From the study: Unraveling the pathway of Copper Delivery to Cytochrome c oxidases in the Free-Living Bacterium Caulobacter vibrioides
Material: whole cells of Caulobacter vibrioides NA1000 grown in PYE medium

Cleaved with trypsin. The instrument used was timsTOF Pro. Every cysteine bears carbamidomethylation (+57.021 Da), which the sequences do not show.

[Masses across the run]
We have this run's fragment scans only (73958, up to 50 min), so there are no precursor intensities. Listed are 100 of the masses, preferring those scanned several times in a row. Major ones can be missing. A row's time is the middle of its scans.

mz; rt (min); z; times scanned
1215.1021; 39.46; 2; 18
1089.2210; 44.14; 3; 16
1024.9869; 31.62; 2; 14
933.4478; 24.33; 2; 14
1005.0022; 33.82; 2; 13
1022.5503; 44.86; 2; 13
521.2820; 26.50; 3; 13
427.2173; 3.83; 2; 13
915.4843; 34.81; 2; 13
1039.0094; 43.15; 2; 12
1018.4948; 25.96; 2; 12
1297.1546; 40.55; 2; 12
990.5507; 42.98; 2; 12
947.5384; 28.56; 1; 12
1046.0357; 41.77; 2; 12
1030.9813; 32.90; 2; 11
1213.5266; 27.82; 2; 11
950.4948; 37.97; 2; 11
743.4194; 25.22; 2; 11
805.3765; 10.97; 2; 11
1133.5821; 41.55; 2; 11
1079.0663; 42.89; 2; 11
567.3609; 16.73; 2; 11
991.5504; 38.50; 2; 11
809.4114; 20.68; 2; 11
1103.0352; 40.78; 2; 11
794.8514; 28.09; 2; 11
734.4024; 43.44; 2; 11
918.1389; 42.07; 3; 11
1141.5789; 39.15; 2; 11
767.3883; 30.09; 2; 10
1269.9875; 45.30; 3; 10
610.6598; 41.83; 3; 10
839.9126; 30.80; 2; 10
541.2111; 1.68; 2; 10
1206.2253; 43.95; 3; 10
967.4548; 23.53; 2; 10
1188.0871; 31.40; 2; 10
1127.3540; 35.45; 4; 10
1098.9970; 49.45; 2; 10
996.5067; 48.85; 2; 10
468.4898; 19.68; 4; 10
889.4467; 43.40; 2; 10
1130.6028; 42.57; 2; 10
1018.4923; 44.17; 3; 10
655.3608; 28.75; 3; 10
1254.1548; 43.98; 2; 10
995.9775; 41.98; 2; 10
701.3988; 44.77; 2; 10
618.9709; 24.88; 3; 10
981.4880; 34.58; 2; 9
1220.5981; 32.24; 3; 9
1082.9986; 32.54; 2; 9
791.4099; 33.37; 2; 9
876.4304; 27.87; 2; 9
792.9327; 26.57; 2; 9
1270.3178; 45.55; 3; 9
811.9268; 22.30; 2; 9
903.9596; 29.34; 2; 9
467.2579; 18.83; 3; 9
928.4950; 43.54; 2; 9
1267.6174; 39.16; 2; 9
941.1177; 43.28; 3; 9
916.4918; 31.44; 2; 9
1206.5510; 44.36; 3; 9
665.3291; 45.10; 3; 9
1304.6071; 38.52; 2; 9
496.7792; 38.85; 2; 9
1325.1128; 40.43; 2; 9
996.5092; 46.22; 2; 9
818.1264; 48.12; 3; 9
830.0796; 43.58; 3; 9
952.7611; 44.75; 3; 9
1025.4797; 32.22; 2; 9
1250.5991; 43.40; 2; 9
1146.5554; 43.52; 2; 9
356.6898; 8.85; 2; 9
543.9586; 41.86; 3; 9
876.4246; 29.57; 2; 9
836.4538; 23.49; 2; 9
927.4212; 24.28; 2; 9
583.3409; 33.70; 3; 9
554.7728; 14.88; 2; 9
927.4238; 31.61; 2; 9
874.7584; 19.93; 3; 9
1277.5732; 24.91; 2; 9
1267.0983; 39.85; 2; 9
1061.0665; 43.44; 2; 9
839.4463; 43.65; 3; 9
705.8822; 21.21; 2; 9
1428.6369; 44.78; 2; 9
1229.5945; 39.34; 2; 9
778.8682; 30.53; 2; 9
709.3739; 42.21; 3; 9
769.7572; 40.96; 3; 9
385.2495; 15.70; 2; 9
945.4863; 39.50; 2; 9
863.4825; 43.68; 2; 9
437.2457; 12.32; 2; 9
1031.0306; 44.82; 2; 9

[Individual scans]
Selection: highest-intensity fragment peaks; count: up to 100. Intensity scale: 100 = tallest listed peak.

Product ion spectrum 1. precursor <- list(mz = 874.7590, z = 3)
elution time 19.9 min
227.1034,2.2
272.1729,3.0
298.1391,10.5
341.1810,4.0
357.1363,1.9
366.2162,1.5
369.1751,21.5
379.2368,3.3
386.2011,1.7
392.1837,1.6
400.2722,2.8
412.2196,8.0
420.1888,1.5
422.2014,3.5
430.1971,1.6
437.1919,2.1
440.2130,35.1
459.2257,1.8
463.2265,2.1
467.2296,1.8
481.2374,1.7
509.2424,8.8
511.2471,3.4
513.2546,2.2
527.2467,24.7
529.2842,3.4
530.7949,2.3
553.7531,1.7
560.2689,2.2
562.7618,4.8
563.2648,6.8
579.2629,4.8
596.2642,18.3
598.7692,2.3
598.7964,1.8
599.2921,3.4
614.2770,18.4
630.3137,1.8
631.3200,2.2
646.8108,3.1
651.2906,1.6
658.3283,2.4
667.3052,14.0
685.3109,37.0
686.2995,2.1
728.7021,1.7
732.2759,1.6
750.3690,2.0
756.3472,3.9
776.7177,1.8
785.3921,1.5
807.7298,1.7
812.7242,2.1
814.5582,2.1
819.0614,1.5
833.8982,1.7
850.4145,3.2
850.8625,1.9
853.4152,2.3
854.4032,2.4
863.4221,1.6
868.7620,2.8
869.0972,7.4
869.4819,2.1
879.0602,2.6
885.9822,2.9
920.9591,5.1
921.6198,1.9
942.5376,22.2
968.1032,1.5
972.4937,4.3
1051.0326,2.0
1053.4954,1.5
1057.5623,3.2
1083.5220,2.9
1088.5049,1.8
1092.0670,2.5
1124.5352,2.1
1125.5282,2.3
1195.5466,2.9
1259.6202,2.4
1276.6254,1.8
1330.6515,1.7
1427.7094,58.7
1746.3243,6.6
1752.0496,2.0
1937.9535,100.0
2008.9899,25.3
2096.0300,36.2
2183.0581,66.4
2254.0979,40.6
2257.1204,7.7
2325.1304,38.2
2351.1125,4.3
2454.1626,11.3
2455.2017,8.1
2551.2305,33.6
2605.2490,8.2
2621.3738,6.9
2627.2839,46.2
Candidate sequences: {"APEAASSAPAAEAAPASDDGEEVKKPR": "99%"}
From: DUF4167 domain-containing protein (CCNA_00920, A0A0H3C6N5)
Peaks accounted for: [(1937.9535, "y19"), (2183.0581, "y22"), (1427.7094, "y13"), (2254.0979, "y23"), (2325.1304, "y24"), (685.3109, "b8"), (2096.0300, "y21"), (440.2130, "b5"), (2551.2305, "y26"), (2008.9899, "y20"), (527.2467, "b6"), (942.5376, "y8"), (369.1751, "b4"), (614.2770, "b7"), (596.2642, "b7-H2O"), (667.3052, "b8-H2O"), (2454.1626, "y25"), (298.1391, "b3"), (509.2424, "b6-H2O"), (412.2196, "a5"), (869.0972, "parent-NH3 3+"), (920.9591, "y18 2+"), (2351.1125, "b25"), (341.1810, "a4"), (422.2014, "b5-H2O"), (511.2471, "int. PAAEAA"), (529.2842, "y9 2+"), (1057.5623, "y9"), (272.1729, "y2"), (1195.5466, "b14"), (1083.5220, "y22-NH3 2+"), (868.7620, "parent-H2O 3+"), (400.2722, "y3"), (1259.6202, "y11"), (853.4152, "b10"), (227.1034, "int. PE"), (1124.5352, "b13"), (630.3137, "y11 2+"), (1330.6515, "y12"), (785.3921, "y15 2+"), (1053.4954, "b12")]

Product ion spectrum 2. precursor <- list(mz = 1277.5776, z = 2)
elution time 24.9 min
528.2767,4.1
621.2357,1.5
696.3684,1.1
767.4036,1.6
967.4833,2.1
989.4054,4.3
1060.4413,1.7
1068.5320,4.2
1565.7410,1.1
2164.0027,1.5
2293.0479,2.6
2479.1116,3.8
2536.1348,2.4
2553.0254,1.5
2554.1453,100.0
Candidate sequences: {"KAGEAAPAAAETPAEEAPAAETEEGEG": "90%"}
From: Large ribosomal subunit protein uL3 (rplC, Q9A8V3)
Peaks accounted for: [(2554.1453, "parent"), (989.4054, "y10"), (1068.5320, "b12"), (528.2767, "b6"), (2479.1116, "b26"), (2293.0479, "b24"), (967.4833, "b11"), (1060.4413, "y11"), (767.4036, "b9"), (2164.0027, "b23"), (621.2357, "y6"), (1565.7410, "b17"), (696.3684, "b8")]

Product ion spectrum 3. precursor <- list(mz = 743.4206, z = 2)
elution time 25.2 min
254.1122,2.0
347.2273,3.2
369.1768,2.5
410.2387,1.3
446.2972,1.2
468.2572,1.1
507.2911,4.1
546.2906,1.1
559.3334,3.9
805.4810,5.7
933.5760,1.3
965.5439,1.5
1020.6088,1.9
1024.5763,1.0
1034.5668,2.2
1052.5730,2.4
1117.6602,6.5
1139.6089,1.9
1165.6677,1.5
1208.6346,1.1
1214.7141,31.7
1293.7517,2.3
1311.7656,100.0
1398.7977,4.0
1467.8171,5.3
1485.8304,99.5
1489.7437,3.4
Candidate sequences: {"SSPPPSKPVYVSIK": "99%"}
From: TonB accessory protein exbD (exbD, A0A0H3C9Q8)
Peaks accounted for: [(1311.7656, "y12"), (1485.8304, "parent"), (1214.7141, "y11"), (1117.6602, "y10"), (805.4810, "y7"), (507.2911, "int. PPPSK"), (1398.7977, "y13"), (559.3334, "y10 2+"), (347.2273, "y3"), (369.1768, "b4"), (1293.7517, "y12-H2O"), (254.1122, "b3-H2O"), (1139.6089, "b11"), (1020.6088, "y9"), (933.5760, "y8"), (410.2387, "int. PPSK"), (446.2972, "y4"), (1208.6346, "b12-H2O"), (546.2906, "int. PVYVS")]

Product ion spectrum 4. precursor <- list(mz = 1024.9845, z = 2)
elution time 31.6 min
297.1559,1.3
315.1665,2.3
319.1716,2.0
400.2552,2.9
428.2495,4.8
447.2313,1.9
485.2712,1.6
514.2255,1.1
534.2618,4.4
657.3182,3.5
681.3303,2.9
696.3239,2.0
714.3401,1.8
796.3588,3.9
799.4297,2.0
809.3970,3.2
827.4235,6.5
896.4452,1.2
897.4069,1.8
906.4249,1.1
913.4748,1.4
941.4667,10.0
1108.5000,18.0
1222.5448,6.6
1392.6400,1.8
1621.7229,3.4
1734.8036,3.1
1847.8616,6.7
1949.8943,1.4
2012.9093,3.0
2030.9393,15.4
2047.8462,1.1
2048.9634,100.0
Candidate sequences: {"VTNIGGDGLNPNTDFSQGSR": "99%"}
From: TonB-dependent outer membrane receptor ChvT (chvT, A0A0H3CCA6)
Peaks accounted for: [(2048.9634, "parent"), (1108.5000, "y10"), (941.4667, "b10"), (1222.5448, "y11"), (827.4235, "b9"), (428.2495, "b4"), (534.2618, "y5"), (796.3588, "y7"), (657.3182, "b7"), (1621.7229, "y16"), (1734.8036, "y17"), (400.2552, "a4"), (681.3303, "y6"), (315.1665, "b3"), (696.3239, "b8-H2O"), (799.4297, "a9"), (319.1716, "y3"), (447.2313, "y4"), (897.4069, "y8"), (1392.6400, "y13"), (714.3401, "b8"), (485.2712, "b5"), (1949.8943, "y19"), (913.4748, "a10"), (297.1559, "b3-H2O")]

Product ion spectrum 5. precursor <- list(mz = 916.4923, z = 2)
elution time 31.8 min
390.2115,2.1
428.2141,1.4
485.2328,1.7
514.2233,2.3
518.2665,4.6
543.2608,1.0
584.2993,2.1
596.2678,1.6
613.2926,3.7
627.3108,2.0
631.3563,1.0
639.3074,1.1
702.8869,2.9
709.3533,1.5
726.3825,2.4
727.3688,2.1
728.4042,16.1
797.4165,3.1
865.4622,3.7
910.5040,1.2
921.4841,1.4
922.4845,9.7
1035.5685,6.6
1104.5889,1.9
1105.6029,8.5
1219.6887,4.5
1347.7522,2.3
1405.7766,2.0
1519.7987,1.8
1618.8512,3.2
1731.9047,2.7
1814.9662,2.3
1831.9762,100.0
Candidate sequences: {"VNVN(deam)GGAIAIGHPIGASGAR": "98%"}
From: Acetyl-CoA acetyltransferase (CCNA_00544, A0A0H3C5Q0)
Peaks accounted for: [(1831.9762, "parent"), (728.4042, "y8"), (922.4845, "y10"), (1035.5685, "y11"), (518.2665, "y6"), (1219.6887, "y13"), (865.4622, "y9"), (613.2926, "b7"), (1618.8512, "y18"), (797.4165, "b9"), (702.8869, "y16 2+"), (726.3825, "b8"), (1347.7522, "y15"), (390.2115, "y4"), (1104.5889, "b12"), (1519.7987, "y17"), (485.2328, "b5"), (596.2678, "b7-NH3"), (709.3533, "b8-NH3"), (428.2141, "b4"), (910.5040, "b10"), (631.3563, "y7")]

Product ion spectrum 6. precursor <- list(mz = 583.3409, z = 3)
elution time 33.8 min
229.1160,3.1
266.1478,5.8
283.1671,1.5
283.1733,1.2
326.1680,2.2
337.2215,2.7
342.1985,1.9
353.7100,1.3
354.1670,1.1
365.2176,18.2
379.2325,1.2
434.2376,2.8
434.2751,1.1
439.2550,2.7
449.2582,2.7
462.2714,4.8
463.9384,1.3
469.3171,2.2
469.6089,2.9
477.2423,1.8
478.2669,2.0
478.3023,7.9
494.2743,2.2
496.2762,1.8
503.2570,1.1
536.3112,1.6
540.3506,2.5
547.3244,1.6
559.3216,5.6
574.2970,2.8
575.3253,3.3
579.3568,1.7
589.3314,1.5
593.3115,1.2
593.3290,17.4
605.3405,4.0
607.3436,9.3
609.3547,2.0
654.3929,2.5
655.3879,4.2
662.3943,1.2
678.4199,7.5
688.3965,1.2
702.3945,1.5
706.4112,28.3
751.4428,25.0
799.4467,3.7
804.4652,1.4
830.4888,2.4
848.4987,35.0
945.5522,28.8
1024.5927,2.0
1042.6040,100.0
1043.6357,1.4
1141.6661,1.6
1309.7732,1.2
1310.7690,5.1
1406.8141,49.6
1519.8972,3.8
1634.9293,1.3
Candidate sequences: {"IDLPPAVPPPPNAPKPK": "99%"}
From: ExbD-family protein (CCNA_00324, A0A0H3C4A4)
Peaks accounted for: [(1042.6040, "y10"), (1406.8141, "y14"), (848.4987, "y8"), (945.5522, "y9"), (706.4112, "b7"), (751.4428, "y7"), (365.2176, "int. PPAV"), (607.3436, "b6"), (678.4199, "a7"), (266.1478, "int. PPA"), (559.3216, "int. PPAVPP"), (462.2714, "int. PPAVP"), (655.3879, "y13 2+"), (605.3405, "int. PPNAPK"), (1519.8972, "y15"), (229.1160, "b2"), (469.6089, "y14 3+"), (574.2970, "int. PPPPNA"), (439.2550, "b4"), (540.3506, "y5"), (654.3929, "y6"), (469.3171, "y4"), (342.1985, "b3"), (477.2423, "int. PPPNA"), (536.3112, "b5"), (1141.6661, "y11"), (589.3314, "b6-H2O"), (1634.9293, "y16"), (379.2325, "int. LPPA"), (1309.7732, "y13"), (688.3965, "b7-H2O")]

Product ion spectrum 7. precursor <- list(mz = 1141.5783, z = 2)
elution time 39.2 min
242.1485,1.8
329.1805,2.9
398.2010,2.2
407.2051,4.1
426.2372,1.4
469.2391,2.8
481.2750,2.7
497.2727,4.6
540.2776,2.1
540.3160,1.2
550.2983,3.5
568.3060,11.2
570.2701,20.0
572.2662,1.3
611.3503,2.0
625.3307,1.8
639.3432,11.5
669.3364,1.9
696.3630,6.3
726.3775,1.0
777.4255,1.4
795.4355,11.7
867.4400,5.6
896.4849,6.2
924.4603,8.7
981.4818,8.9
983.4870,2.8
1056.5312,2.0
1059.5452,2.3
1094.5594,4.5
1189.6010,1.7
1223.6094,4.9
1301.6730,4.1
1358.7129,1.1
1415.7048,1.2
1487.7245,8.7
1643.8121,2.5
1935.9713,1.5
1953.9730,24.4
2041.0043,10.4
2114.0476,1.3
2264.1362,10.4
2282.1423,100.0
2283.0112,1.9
Candidate sequences: {"AVASPAAAGVTYELGGPTVYTMR": "99%"}
From: NADH-ubiquinone oxidoreductase subunit (CCNA_03718, A0A0H3CCA7)
Peaks accounted for: [(2282.1423, "parent"), (1953.9730, "y19"), (570.2701, "y4"), (795.4355, "b10"), (639.3432, "b8"), (568.3060, "b7"), (2041.0043, "y20"), (981.4818, "y9"), (924.4603, "y8"), (1487.7245, "y13"), (696.3630, "b9"), (896.4849, "b11"), (867.4400, "y7"), (1223.6094, "y11"), (497.2727, "b6"), (1094.5594, "y10"), (1301.6730, "b14"), (407.2051, "y3"), (550.2983, "b7-H2O"), (329.1805, "b4"), (1643.8121, "y15"), (1059.5452, "b12"), (611.3503, "a8"), (1056.5312, "y21 2+"), (669.3364, "y5"), (242.1485, "b3"), (1935.9713, "y19-H2O"), (777.4255, "b10-H2O"), (426.2372, "b5"), (1415.7048, "b16"), (540.3160, "a7"), (1358.7129, "b15")]

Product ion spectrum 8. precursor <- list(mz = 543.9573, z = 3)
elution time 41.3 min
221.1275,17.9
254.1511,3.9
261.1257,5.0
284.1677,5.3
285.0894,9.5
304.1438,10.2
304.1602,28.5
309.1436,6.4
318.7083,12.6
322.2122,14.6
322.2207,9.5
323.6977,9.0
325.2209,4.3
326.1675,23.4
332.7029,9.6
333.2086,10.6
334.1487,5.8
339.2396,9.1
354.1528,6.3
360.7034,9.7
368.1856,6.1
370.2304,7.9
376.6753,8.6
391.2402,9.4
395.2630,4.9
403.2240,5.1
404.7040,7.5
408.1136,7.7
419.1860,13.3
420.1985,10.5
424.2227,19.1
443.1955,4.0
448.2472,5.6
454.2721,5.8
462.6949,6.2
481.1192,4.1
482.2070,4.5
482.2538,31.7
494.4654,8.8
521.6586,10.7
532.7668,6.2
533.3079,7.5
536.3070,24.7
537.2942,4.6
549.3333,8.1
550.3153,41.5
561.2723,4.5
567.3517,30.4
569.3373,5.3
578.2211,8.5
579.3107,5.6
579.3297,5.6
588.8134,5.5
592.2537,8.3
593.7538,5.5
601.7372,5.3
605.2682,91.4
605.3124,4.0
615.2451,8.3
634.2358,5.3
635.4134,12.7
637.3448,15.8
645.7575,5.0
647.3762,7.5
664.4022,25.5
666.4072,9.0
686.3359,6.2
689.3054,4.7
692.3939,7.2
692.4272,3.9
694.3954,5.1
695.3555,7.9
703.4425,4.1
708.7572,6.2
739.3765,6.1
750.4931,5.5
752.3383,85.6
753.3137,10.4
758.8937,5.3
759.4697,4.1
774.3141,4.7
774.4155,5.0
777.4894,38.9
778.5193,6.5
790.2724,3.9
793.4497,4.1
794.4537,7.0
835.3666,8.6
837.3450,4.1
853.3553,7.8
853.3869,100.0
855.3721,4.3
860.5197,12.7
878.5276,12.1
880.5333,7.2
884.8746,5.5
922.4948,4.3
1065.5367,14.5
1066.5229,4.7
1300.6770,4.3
Candidate sequences: {"LKPDLPITFWDER": "99%"}
From: Putative pre-16S rRNA nuclease (CCNA_02521, B8GZJ7)
Peaks accounted for: [(853.3869, "y6"), (605.2682, "y4"), (752.3383, "y5"), (550.3153, "b5-NH3"), (777.4894, "b7"), (567.3517, "b5"), (304.1602, "y2"), (664.4022, "b6"), (536.3070, "int. PDLPI"), (322.2122, "b3-NH3"), (419.1860, "y3"), (860.5197, "b8-H2O"), (878.5276, "b8"), (332.7029, "b6 2+"), (339.2396, "b3"), (323.6977, "b6-H2O 2+"), (376.6753, "y5 2+"), (835.3666, "y6-H2O"), (578.2211, "int. FWDE"), (549.3333, "b5-H2O"), (647.3762, "b6-NH3"), (686.3359, "y11-NH3 2+"), (454.2721, "b4"), (588.8134, "y9 2+"), (758.8937, "y12 2+"), (759.4697, "b7-H2O")]

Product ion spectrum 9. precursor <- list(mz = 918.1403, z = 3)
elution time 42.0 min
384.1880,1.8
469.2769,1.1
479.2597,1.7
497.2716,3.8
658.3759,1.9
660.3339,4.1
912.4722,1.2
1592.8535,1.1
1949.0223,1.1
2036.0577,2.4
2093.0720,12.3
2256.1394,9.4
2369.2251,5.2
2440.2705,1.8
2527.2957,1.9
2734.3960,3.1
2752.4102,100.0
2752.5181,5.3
Candidate sequences: {"GPASALYGSDGLAGSVSFITKDPSDIVK": "90%"}
From: TonB-dependent outer membrane channel HutA (hutA, A0A0H3CA06)
Peaks accounted for: [(2752.4102, "parent"), (2093.0720, "y21"), (2256.1394, "y22"), (2369.2251, "y23"), (660.3339, "b7"), (497.2716, "b6"), (2036.0577, "y20"), (2527.2957, "y25"), (658.3759, "y6"), (2440.2705, "y24"), (384.1880, "b5"), (479.2597, "b6-H2O"), (912.4722, "parent-NH3 3+"), (1592.8535, "y15"), (469.2769, "a6"), (1949.0223, "y19")]

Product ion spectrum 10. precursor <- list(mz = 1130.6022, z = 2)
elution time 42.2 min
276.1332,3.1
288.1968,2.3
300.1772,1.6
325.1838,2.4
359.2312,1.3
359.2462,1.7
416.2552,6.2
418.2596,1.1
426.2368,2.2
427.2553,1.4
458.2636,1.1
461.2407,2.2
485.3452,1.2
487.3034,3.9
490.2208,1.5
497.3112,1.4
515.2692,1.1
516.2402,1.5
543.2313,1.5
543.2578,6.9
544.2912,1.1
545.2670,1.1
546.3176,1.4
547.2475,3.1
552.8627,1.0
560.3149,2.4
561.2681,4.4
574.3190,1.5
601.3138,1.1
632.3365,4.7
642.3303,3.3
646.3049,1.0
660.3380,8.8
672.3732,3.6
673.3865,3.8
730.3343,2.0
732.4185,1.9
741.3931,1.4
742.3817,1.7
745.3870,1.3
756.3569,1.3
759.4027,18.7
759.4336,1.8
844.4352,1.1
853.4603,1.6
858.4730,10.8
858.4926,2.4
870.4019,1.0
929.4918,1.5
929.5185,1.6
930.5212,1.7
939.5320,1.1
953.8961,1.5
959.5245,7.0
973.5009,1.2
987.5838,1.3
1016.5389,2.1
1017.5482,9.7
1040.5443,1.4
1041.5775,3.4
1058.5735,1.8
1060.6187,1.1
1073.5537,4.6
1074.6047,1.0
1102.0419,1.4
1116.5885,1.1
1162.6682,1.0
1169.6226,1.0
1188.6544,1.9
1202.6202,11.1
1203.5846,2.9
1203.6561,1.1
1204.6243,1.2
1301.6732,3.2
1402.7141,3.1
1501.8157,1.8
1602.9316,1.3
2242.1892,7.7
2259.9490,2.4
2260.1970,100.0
Candidate sequences: {"LGQFDVVVTVEGSGLSGQAGAIR": "99%"}
From: Small ribosomal subunit protein uS9 (rpsI, B8H554)
Peaks accounted for: [(2260.1970, "parent"), (759.4027, "b7"), (1202.6202, "y13"), (858.4730, "b8"), (660.3380, "b6"), (959.5245, "b9"), (543.2578, "b5-H2O"), (416.2552, "y4"), (632.3365, "a6"), (1073.5537, "y12"), (561.2681, "b5"), (487.3034, "y5"), (672.3732, "y7"), (1041.5775, "b10-NH3"), (642.3303, "b6-H2O"), (1301.6732, "y14"), (1402.7141, "y15"), (461.2407, "int. FDVV"), (1016.5389, "y11"), (1058.5735, "b10"), (1501.8157, "b15"), (930.5212, "y10 M+1"), (359.2462, "y3"), (742.3817, "b7-NH3"), (929.5185, "y10"), (741.3931, "b7-H2O"), (1169.6226, "b11-H2O")]

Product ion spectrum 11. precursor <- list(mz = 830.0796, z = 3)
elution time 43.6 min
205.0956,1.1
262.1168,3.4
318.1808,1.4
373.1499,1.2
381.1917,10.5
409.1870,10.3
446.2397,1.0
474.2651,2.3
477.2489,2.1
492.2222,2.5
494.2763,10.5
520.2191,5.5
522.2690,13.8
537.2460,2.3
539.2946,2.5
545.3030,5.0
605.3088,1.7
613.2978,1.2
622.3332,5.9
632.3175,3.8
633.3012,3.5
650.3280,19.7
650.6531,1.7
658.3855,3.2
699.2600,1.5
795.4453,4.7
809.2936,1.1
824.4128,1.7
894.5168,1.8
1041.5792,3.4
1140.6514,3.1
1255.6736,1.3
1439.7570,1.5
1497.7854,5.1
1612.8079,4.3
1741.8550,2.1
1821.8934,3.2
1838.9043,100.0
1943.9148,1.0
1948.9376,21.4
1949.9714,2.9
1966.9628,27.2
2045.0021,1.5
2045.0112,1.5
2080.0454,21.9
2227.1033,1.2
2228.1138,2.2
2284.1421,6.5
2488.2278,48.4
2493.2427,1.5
Candidate sequences: {"GFGFIQPEDGGQDVFVHIAAVER": "99%"}
From: Cold shock protein (cspC, D9HP82)
Peaks accounted for: [(1838.9043, "y17"), (2488.2278, "parent"), (1966.9628, "y18"), (2080.0454, "y19"), (1948.9376, "y18-H2O"), (650.3280, "b6"), (522.2690, "b5"), (494.2763, "a5"), (381.1917, "a4"), (409.1870, "b4"), (2284.1421, "y21"), (622.3332, "a6"), (1497.7854, "y14"), (545.3030, "y5"), (795.4453, "y7"), (1612.8079, "y15"), (632.3175, "b6-H2O"), (633.3012, "b6-NH3"), (1041.5792, "y9"), (262.1168, "b3"), (658.3855, "y6"), (1821.8934, "y17-NH3"), (1140.6514, "y10"), (474.2651, "y4"), (2228.1138, "y20 M+1"), (1741.8550, "y16"), (894.5168, "y8"), (824.4128, "parent-NH3 3+"), (318.1808, "int. GFI"), (1255.6736, "y11"), (2227.1033, "y20"), (205.0956, "b2"), (1943.9148, "b18"), (446.2397, "int. GFIQ")]

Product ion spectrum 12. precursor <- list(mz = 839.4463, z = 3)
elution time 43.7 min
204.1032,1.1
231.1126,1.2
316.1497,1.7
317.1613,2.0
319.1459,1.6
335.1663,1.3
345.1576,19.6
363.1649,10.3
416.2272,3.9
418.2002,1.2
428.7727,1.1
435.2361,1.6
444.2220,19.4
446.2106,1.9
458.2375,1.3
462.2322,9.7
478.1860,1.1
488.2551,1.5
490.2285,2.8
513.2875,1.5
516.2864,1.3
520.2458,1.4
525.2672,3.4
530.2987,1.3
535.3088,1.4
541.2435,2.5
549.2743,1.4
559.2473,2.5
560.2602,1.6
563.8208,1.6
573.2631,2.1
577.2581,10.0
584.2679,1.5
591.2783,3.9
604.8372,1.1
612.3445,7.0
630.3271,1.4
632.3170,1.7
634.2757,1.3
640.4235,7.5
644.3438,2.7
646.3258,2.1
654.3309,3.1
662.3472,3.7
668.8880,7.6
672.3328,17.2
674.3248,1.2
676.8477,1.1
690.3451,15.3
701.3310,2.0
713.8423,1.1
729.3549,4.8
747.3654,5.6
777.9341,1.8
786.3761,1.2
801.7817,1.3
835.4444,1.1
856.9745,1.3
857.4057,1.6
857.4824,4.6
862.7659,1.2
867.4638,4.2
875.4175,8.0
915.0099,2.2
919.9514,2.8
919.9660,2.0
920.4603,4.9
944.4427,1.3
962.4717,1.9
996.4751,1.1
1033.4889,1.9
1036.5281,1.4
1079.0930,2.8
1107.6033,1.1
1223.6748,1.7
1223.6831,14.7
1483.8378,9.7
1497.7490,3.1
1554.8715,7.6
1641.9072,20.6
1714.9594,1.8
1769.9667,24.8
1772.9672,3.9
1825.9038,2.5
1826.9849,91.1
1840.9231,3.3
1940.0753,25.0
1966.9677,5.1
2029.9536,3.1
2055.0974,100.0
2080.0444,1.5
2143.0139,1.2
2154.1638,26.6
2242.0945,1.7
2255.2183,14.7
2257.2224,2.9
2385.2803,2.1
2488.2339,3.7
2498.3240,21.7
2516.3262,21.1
Candidate sequences: {"GGFTVDLGGASAFLPGSQVDIRPVR": "99%"}
From: 30S ribosomal protein S1 (CCNA_03702, A0A0H3CCW5)
Peaks accounted for: [(2055.0974, "y20"), (1826.9849, "y18"), (2154.1638, "y21"), (1940.0753, "y19"), (1769.9667, "y17"), (2516.3262, "parent"), (1641.9072, "y15"), (345.1576, "b4-H2O"), (444.2220, "b5-H2O"), (672.3328, "b7-H2O"), (690.3451, "b7"), (2255.2183, "y22"), (1223.6831, "y11"), (363.1649, "b4"), (577.2581, "b6"), (462.2322, "b5"), (1483.8378, "y13"), (875.4175, "b10"), (1554.8715, "y14"), (668.8880, "y12 2+"), (640.4235, "y5"), (612.3445, "y11 2+"), (747.3654, "b8"), (729.3549, "b8-H2O"), (662.3472, "a7"), (559.2473, "b6-H2O"), (1033.4889, "b12"), (777.9341, "y14 2+"), (316.1497, "int. TVD"), (563.8208, "y10 2+"), (857.4057, "b10-H2O"), (584.2679, "int. PGSQVD"), (535.3088, "y9 2+"), (944.4427, "b11-H2O"), (856.9745, "y16 2+"), (786.3761, "b9-H2O")]

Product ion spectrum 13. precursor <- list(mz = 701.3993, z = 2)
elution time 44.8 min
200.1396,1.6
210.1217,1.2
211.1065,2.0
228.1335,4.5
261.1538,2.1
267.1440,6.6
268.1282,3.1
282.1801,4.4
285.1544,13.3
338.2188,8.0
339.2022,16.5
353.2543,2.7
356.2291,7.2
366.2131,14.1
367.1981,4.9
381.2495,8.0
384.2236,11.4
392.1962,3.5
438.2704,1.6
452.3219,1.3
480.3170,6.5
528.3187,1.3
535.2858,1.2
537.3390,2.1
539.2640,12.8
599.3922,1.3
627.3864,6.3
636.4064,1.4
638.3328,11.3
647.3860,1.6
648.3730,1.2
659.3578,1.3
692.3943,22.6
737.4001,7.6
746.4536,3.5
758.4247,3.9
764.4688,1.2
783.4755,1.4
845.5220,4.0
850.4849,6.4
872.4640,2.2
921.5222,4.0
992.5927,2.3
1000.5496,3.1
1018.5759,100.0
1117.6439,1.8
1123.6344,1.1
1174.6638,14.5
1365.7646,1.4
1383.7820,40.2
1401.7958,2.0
Candidate sequences: {"QVGVPALVVFMNK": "99%"}
From: Elongation factor Tu (tufA, Q99QM0)
Peaks accounted for: [(1018.5759, "y9"), (692.3943, "parent-H2O 2+"), (1174.6638, "y11"), (366.2131, "b4-H2O"), (285.1544, "b3"), (539.2640, "y4"), (384.2236, "b4"), (638.3328, "y5"), (381.2495, "int. VPAL"), (737.4001, "y6"), (356.2291, "a4"), (267.1440, "b3-H2O"), (480.3170, "int. PALVV"), (850.4849, "y7"), (627.3864, "int. PALVVF"), (367.1981, "b4-NH3"), (228.1335, "b2"), (282.1801, "int. PAL"), (845.5220, "b9-H2O"), (921.5222, "y8"), (746.4536, "b8-H2O"), (392.1962, "y3"), (268.1282, "b3-NH3"), (992.5927, "b10-H2O"), (261.1538, "y2"), (211.1065, "b2-NH3"), (1401.7958, "parent"), (1117.6439, "y10"), (647.3860, "b7-H2O"), (200.1396, "a2"), (535.2858, "b6-NH3"), (648.3730, "b7-NH3"), (210.1217, "b2-H2O"), (764.4688, "b8"), (1123.6344, "b11-H2O")]

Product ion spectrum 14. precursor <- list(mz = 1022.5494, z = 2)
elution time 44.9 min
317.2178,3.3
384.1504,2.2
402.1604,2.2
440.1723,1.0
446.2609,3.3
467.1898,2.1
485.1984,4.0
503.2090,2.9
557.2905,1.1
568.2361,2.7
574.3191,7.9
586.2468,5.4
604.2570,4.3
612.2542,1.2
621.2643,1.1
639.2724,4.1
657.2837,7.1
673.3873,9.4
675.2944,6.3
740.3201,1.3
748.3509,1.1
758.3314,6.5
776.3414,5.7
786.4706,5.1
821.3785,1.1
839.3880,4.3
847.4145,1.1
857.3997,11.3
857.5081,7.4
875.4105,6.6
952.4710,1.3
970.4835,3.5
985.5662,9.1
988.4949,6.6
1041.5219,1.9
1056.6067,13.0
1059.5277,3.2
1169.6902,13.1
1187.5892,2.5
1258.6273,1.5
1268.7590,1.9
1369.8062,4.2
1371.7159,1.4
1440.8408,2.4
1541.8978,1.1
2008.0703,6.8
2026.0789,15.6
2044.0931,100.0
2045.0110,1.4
Candidate sequences: {"AGDGTTTATVLAQAIVQEGLK": "99%"}
From: Chaperonin GroEL (groEL, B8H163)
Peaks accounted for: [(2044.0931, "parent"), (1169.6902, "y11"), (1056.6067, "y10"), (857.3997, "b10-H2O"), (673.3873, "y6"), (985.5662, "y9"), (574.3191, "y5"), (857.5081, "y8"), (657.2837, "b8-H2O"), (988.4949, "b11"), (875.4105, "b10"), (758.3314, "b9-H2O"), (675.2944, "b8"), (776.3414, "b9"), (586.2468, "b7-H2O"), (786.4706, "y7"), (604.2570, "b7"), (1369.8062, "y13"), (485.1984, "b6-H2O"), (970.4835, "b11-H2O"), (446.2609, "y4"), (317.2178, "y3"), (1059.5277, "b12"), (503.2090, "b6"), (1187.5892, "b13"), (1440.8408, "y14"), (402.1604, "b5"), (384.1504, "b5-H2O"), (1268.7590, "y12"), (1041.5219, "b12-H2O"), (1258.6273, "b14"), (1371.7159, "b15"), (748.3509, "a9"), (847.4145, "a10"), (1541.8978, "y15"), (557.2905, "y5-NH3")]

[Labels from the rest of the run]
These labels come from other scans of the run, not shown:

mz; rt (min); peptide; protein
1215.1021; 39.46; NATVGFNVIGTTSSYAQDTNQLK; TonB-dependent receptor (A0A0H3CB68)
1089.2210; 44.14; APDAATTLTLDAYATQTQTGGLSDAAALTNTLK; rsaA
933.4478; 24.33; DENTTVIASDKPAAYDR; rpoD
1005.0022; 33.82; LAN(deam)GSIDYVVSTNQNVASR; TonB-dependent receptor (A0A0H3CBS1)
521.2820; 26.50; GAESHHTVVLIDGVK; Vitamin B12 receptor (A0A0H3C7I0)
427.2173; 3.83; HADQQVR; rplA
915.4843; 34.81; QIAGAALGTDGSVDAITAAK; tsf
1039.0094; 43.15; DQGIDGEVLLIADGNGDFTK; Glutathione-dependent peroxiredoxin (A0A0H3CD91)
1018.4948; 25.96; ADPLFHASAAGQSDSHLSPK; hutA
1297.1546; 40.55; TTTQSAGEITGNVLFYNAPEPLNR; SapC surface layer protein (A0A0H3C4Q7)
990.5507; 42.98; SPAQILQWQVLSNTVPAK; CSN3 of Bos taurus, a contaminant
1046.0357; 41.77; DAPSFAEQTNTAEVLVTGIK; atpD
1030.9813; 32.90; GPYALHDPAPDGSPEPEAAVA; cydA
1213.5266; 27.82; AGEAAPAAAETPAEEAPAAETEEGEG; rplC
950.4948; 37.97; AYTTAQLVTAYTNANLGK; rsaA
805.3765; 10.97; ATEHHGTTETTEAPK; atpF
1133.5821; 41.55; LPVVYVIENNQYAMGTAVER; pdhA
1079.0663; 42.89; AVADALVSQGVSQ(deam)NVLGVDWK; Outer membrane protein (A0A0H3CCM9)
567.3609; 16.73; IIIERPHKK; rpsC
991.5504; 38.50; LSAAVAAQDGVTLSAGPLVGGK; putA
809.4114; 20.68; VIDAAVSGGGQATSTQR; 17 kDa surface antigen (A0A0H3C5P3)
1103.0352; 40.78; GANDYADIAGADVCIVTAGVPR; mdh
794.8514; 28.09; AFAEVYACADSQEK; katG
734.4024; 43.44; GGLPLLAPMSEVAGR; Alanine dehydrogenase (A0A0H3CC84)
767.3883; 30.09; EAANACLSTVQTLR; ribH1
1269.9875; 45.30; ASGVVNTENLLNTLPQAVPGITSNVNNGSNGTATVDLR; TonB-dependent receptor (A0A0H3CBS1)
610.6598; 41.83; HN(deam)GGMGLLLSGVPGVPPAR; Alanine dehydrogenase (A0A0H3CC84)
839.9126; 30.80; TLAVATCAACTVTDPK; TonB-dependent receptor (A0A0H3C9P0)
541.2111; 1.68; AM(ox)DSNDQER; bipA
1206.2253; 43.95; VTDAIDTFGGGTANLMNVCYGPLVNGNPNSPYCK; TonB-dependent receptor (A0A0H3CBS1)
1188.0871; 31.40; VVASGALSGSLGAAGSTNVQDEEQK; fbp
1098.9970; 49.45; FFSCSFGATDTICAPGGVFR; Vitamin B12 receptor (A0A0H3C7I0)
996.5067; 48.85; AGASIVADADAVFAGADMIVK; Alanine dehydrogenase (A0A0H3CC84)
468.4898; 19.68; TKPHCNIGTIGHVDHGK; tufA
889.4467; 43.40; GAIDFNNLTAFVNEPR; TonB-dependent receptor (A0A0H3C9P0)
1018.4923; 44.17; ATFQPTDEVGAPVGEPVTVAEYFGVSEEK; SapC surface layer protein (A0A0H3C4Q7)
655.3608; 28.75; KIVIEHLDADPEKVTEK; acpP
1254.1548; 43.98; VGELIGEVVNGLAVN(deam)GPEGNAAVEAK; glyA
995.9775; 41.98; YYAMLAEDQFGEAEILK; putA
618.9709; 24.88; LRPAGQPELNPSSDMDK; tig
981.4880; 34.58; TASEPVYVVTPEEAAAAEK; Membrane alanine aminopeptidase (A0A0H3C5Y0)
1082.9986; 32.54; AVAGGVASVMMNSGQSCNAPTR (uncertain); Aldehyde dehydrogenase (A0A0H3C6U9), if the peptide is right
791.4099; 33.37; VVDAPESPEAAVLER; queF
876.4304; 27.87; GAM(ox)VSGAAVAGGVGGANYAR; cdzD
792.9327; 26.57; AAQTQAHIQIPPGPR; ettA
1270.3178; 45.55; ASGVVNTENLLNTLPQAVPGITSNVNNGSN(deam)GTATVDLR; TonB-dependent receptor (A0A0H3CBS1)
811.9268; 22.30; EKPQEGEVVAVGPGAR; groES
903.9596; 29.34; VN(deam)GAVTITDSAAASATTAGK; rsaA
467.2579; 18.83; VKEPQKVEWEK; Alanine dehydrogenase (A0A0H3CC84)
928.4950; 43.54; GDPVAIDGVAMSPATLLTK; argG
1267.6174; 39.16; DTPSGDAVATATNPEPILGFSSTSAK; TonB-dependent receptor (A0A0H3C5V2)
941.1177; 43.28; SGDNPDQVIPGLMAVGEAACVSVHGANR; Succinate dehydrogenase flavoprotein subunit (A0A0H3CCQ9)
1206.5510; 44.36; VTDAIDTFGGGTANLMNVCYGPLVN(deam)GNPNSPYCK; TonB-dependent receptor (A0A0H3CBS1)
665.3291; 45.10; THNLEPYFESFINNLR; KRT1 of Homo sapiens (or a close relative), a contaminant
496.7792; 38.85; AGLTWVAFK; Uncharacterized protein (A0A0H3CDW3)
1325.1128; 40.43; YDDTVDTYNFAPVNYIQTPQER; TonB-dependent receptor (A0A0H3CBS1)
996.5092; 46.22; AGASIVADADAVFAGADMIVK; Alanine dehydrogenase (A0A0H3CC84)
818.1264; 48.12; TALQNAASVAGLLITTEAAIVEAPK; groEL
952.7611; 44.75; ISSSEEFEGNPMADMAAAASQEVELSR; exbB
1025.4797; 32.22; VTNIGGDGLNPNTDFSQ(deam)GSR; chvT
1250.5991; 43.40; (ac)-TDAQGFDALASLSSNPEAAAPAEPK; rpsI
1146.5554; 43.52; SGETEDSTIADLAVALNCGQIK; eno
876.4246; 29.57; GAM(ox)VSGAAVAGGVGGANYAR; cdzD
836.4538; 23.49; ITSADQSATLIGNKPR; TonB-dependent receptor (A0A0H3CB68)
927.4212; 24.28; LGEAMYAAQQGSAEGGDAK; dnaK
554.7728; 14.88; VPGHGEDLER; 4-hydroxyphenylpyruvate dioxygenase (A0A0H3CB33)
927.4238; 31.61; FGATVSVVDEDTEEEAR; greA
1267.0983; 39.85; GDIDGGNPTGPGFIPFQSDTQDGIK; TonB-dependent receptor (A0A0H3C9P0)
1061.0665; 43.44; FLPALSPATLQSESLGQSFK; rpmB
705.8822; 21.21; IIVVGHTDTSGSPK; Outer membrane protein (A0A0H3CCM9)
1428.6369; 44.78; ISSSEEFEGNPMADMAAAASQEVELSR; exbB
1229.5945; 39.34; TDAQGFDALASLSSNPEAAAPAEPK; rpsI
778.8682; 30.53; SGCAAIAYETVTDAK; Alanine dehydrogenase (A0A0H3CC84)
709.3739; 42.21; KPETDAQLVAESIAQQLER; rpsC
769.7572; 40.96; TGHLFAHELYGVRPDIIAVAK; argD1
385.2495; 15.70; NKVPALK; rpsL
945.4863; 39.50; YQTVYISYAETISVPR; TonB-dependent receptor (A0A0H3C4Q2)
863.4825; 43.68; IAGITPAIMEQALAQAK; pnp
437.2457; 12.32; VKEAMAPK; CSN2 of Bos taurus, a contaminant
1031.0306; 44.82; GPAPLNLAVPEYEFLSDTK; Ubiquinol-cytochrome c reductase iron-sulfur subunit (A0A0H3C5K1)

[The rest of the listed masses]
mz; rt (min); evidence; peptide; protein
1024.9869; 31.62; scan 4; VTNIGGDGLNPNTDFSQGSR; chvT
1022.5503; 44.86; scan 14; AGDGTTTATVLAQAIVQEGLK; groEL
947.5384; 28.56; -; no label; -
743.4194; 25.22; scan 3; SSPPPSKPVYVSIK; exbD
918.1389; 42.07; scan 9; GPASALYGSDGLAGSVSFITKDPSDIVK; hutA
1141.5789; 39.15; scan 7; AVASPAAAGVTYELGGPTVYTMR; NADH-ubiquinone oxidoreductase subunit (A0A0H3CCA7)
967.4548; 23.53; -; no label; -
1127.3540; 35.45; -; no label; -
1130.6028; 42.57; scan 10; LGQFDVVVTVEGSGLSGQAGAIR; rpsI
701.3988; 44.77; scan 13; QVGVPALVVFMNK; tufA
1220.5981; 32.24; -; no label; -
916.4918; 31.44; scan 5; VNVN(deam)GGAIAIGHPIGASGAR; Acetyl-CoA acetyltransferase (A0A0H3C5Q0)
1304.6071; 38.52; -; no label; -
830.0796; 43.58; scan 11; GFGFIQPEDGGQDVFVHIAAVER; cspC
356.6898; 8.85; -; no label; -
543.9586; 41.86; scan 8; LKPDLPITFWDER; CCNA_02521
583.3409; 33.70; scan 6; IDLPPAVPPPPNAPKPK; ExbD-family protein (A0A0H3C4A4)
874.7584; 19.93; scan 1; APEAASSAPAAEAAPASDDGEEVKKPR; DUF4167 domain-containing protein (A0A0H3C6N5)
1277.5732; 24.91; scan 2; KAGEAAPAAAETPAEEAPAAETEEGEG; rplC
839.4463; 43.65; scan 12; GGFTVDLGGASAFLPGSQVDIRPVR; 30S ribosomal protein S1 (A0A0H3CCW5)

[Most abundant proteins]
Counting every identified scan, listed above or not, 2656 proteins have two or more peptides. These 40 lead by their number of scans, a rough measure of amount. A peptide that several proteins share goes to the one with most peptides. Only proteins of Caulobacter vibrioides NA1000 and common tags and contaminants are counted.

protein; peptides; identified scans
TonB-dependent outer membrane channel HutA (hutA, A0A0H3CA06); 116; 438
TonB-dependent outer membrane receptor ChvT (chvT, A0A0H3CCA6); 114; 421
Vitamin B12 receptor (CCNA_01826, A0A0H3C7I0); 81; 393
Alanine dehydrogenase (CCNA_03689, A0A0H3CC84); 62; 374
DNA-directed RNA polymerase subunit beta' (rpoC, Q9AAU1); 122; 359
TonB-dependent receptor (CCNA_02910, A0A0H3CBS1); 99; 340
TonB-dependent receptor (CCNA_00210, A0A0H3C4Q2); 82; 324
DNA-directed RNA polymerase subunit beta (rpoB, B8GZW7); 104; 317
Bifunctional protein PutA (putA, A0A0H3C5Q1); 106; 306
Elongation factor Tu (tufA, Q99QM0); 49; 293
Chaperonin GroEL (groEL, B8H163); 76; 289
NAD-specific glutamate dehydrogenase GdhZ (gdhZ, A0A0H3C571); 97; 249
Elongation factor G (fusA, B8H414); 62; 245
Pyruvate, phosphate dikinase (CCNA_01538, A0A0H3C7L8); 72; 233
TonB-dependent receptor (CCNA_00028, A0A0H3C5S7); 75; 232
S-layer protein (rsaA, P35828); 22; 227
TonB-dependent receptor (CCNA_03023, A0A0H3CAJ6); 60; 208
TonB-dependent receptor (CCNA_03248, A0A0H3CB68); 71; 205
TonB-dependent receptor (CCNA_02048, A0A0H3C9P0); 67; 199
Chaperone protein DnaK (dnaK, P20442); 58; 193
ATP synthase subunit beta (atpD, Q9A2V9); 49; 193
2-oxoglutarate dehydrogenase E1 component (sucA, A0A0H3C4B5); 66; 188
30S ribosomal protein S1 (CCNA_03702, A0A0H3CCW5); 57; 187
Isocitrate dehydrogenase [NADP] (CCNA_02607, A0A0H3C9I5); 42; 182
ATP synthase subunit alpha (atpA, B8H5I2); 59; 180
Keratin, type II cytoskeletal 1 (KRT1, P04264, Homo sapiens), a common contaminant; 60; 173
Polyribonucleotide nucleotidyltransferase (pnp, B8GWZ0); 53; 171
Trigger factor (tig, B8GX17); 48; 170
Glutamine synthetase (glnA, A0A0H3C9D7); 34; 166
4-hydroxyphenylpyruvate dioxygenase (CCNA_02616, A0A0H3CB33); 44; 162
TonB-dependent outer membrane receptor (CCNA_01155, A0A0H3C8S1); 61; 160
Translation initiation factor IF-2 (infB, Q9AC25); 53; 155
M16 family peptidase (CCNA_02661, A0A0H3CB39); 47; 151
Catalase-peroxidase (katG, O31066); 55; 150
Dihydrolipoyl dehydrogenase (CCNA_00346, A0A0H3C3C8); 48; 149
Aldehyde dehydrogenase (CCNA_03695, A0A0H3CCV8); 38; 148
Beta-barrel porin type 2 (CCNA_00162, A0A0H3C3X1); 48; 147
TonB-dependent outer membrane receptor (CCNA_01034, A0A0H3C8G9); 51; 146
Succinate--CoA ligase [ADP-forming] subunit beta (sucC, B8GYZ1); 45; 144
Outer membrane protein (CCNA_03609, A0A0H3CCM9); 33; 144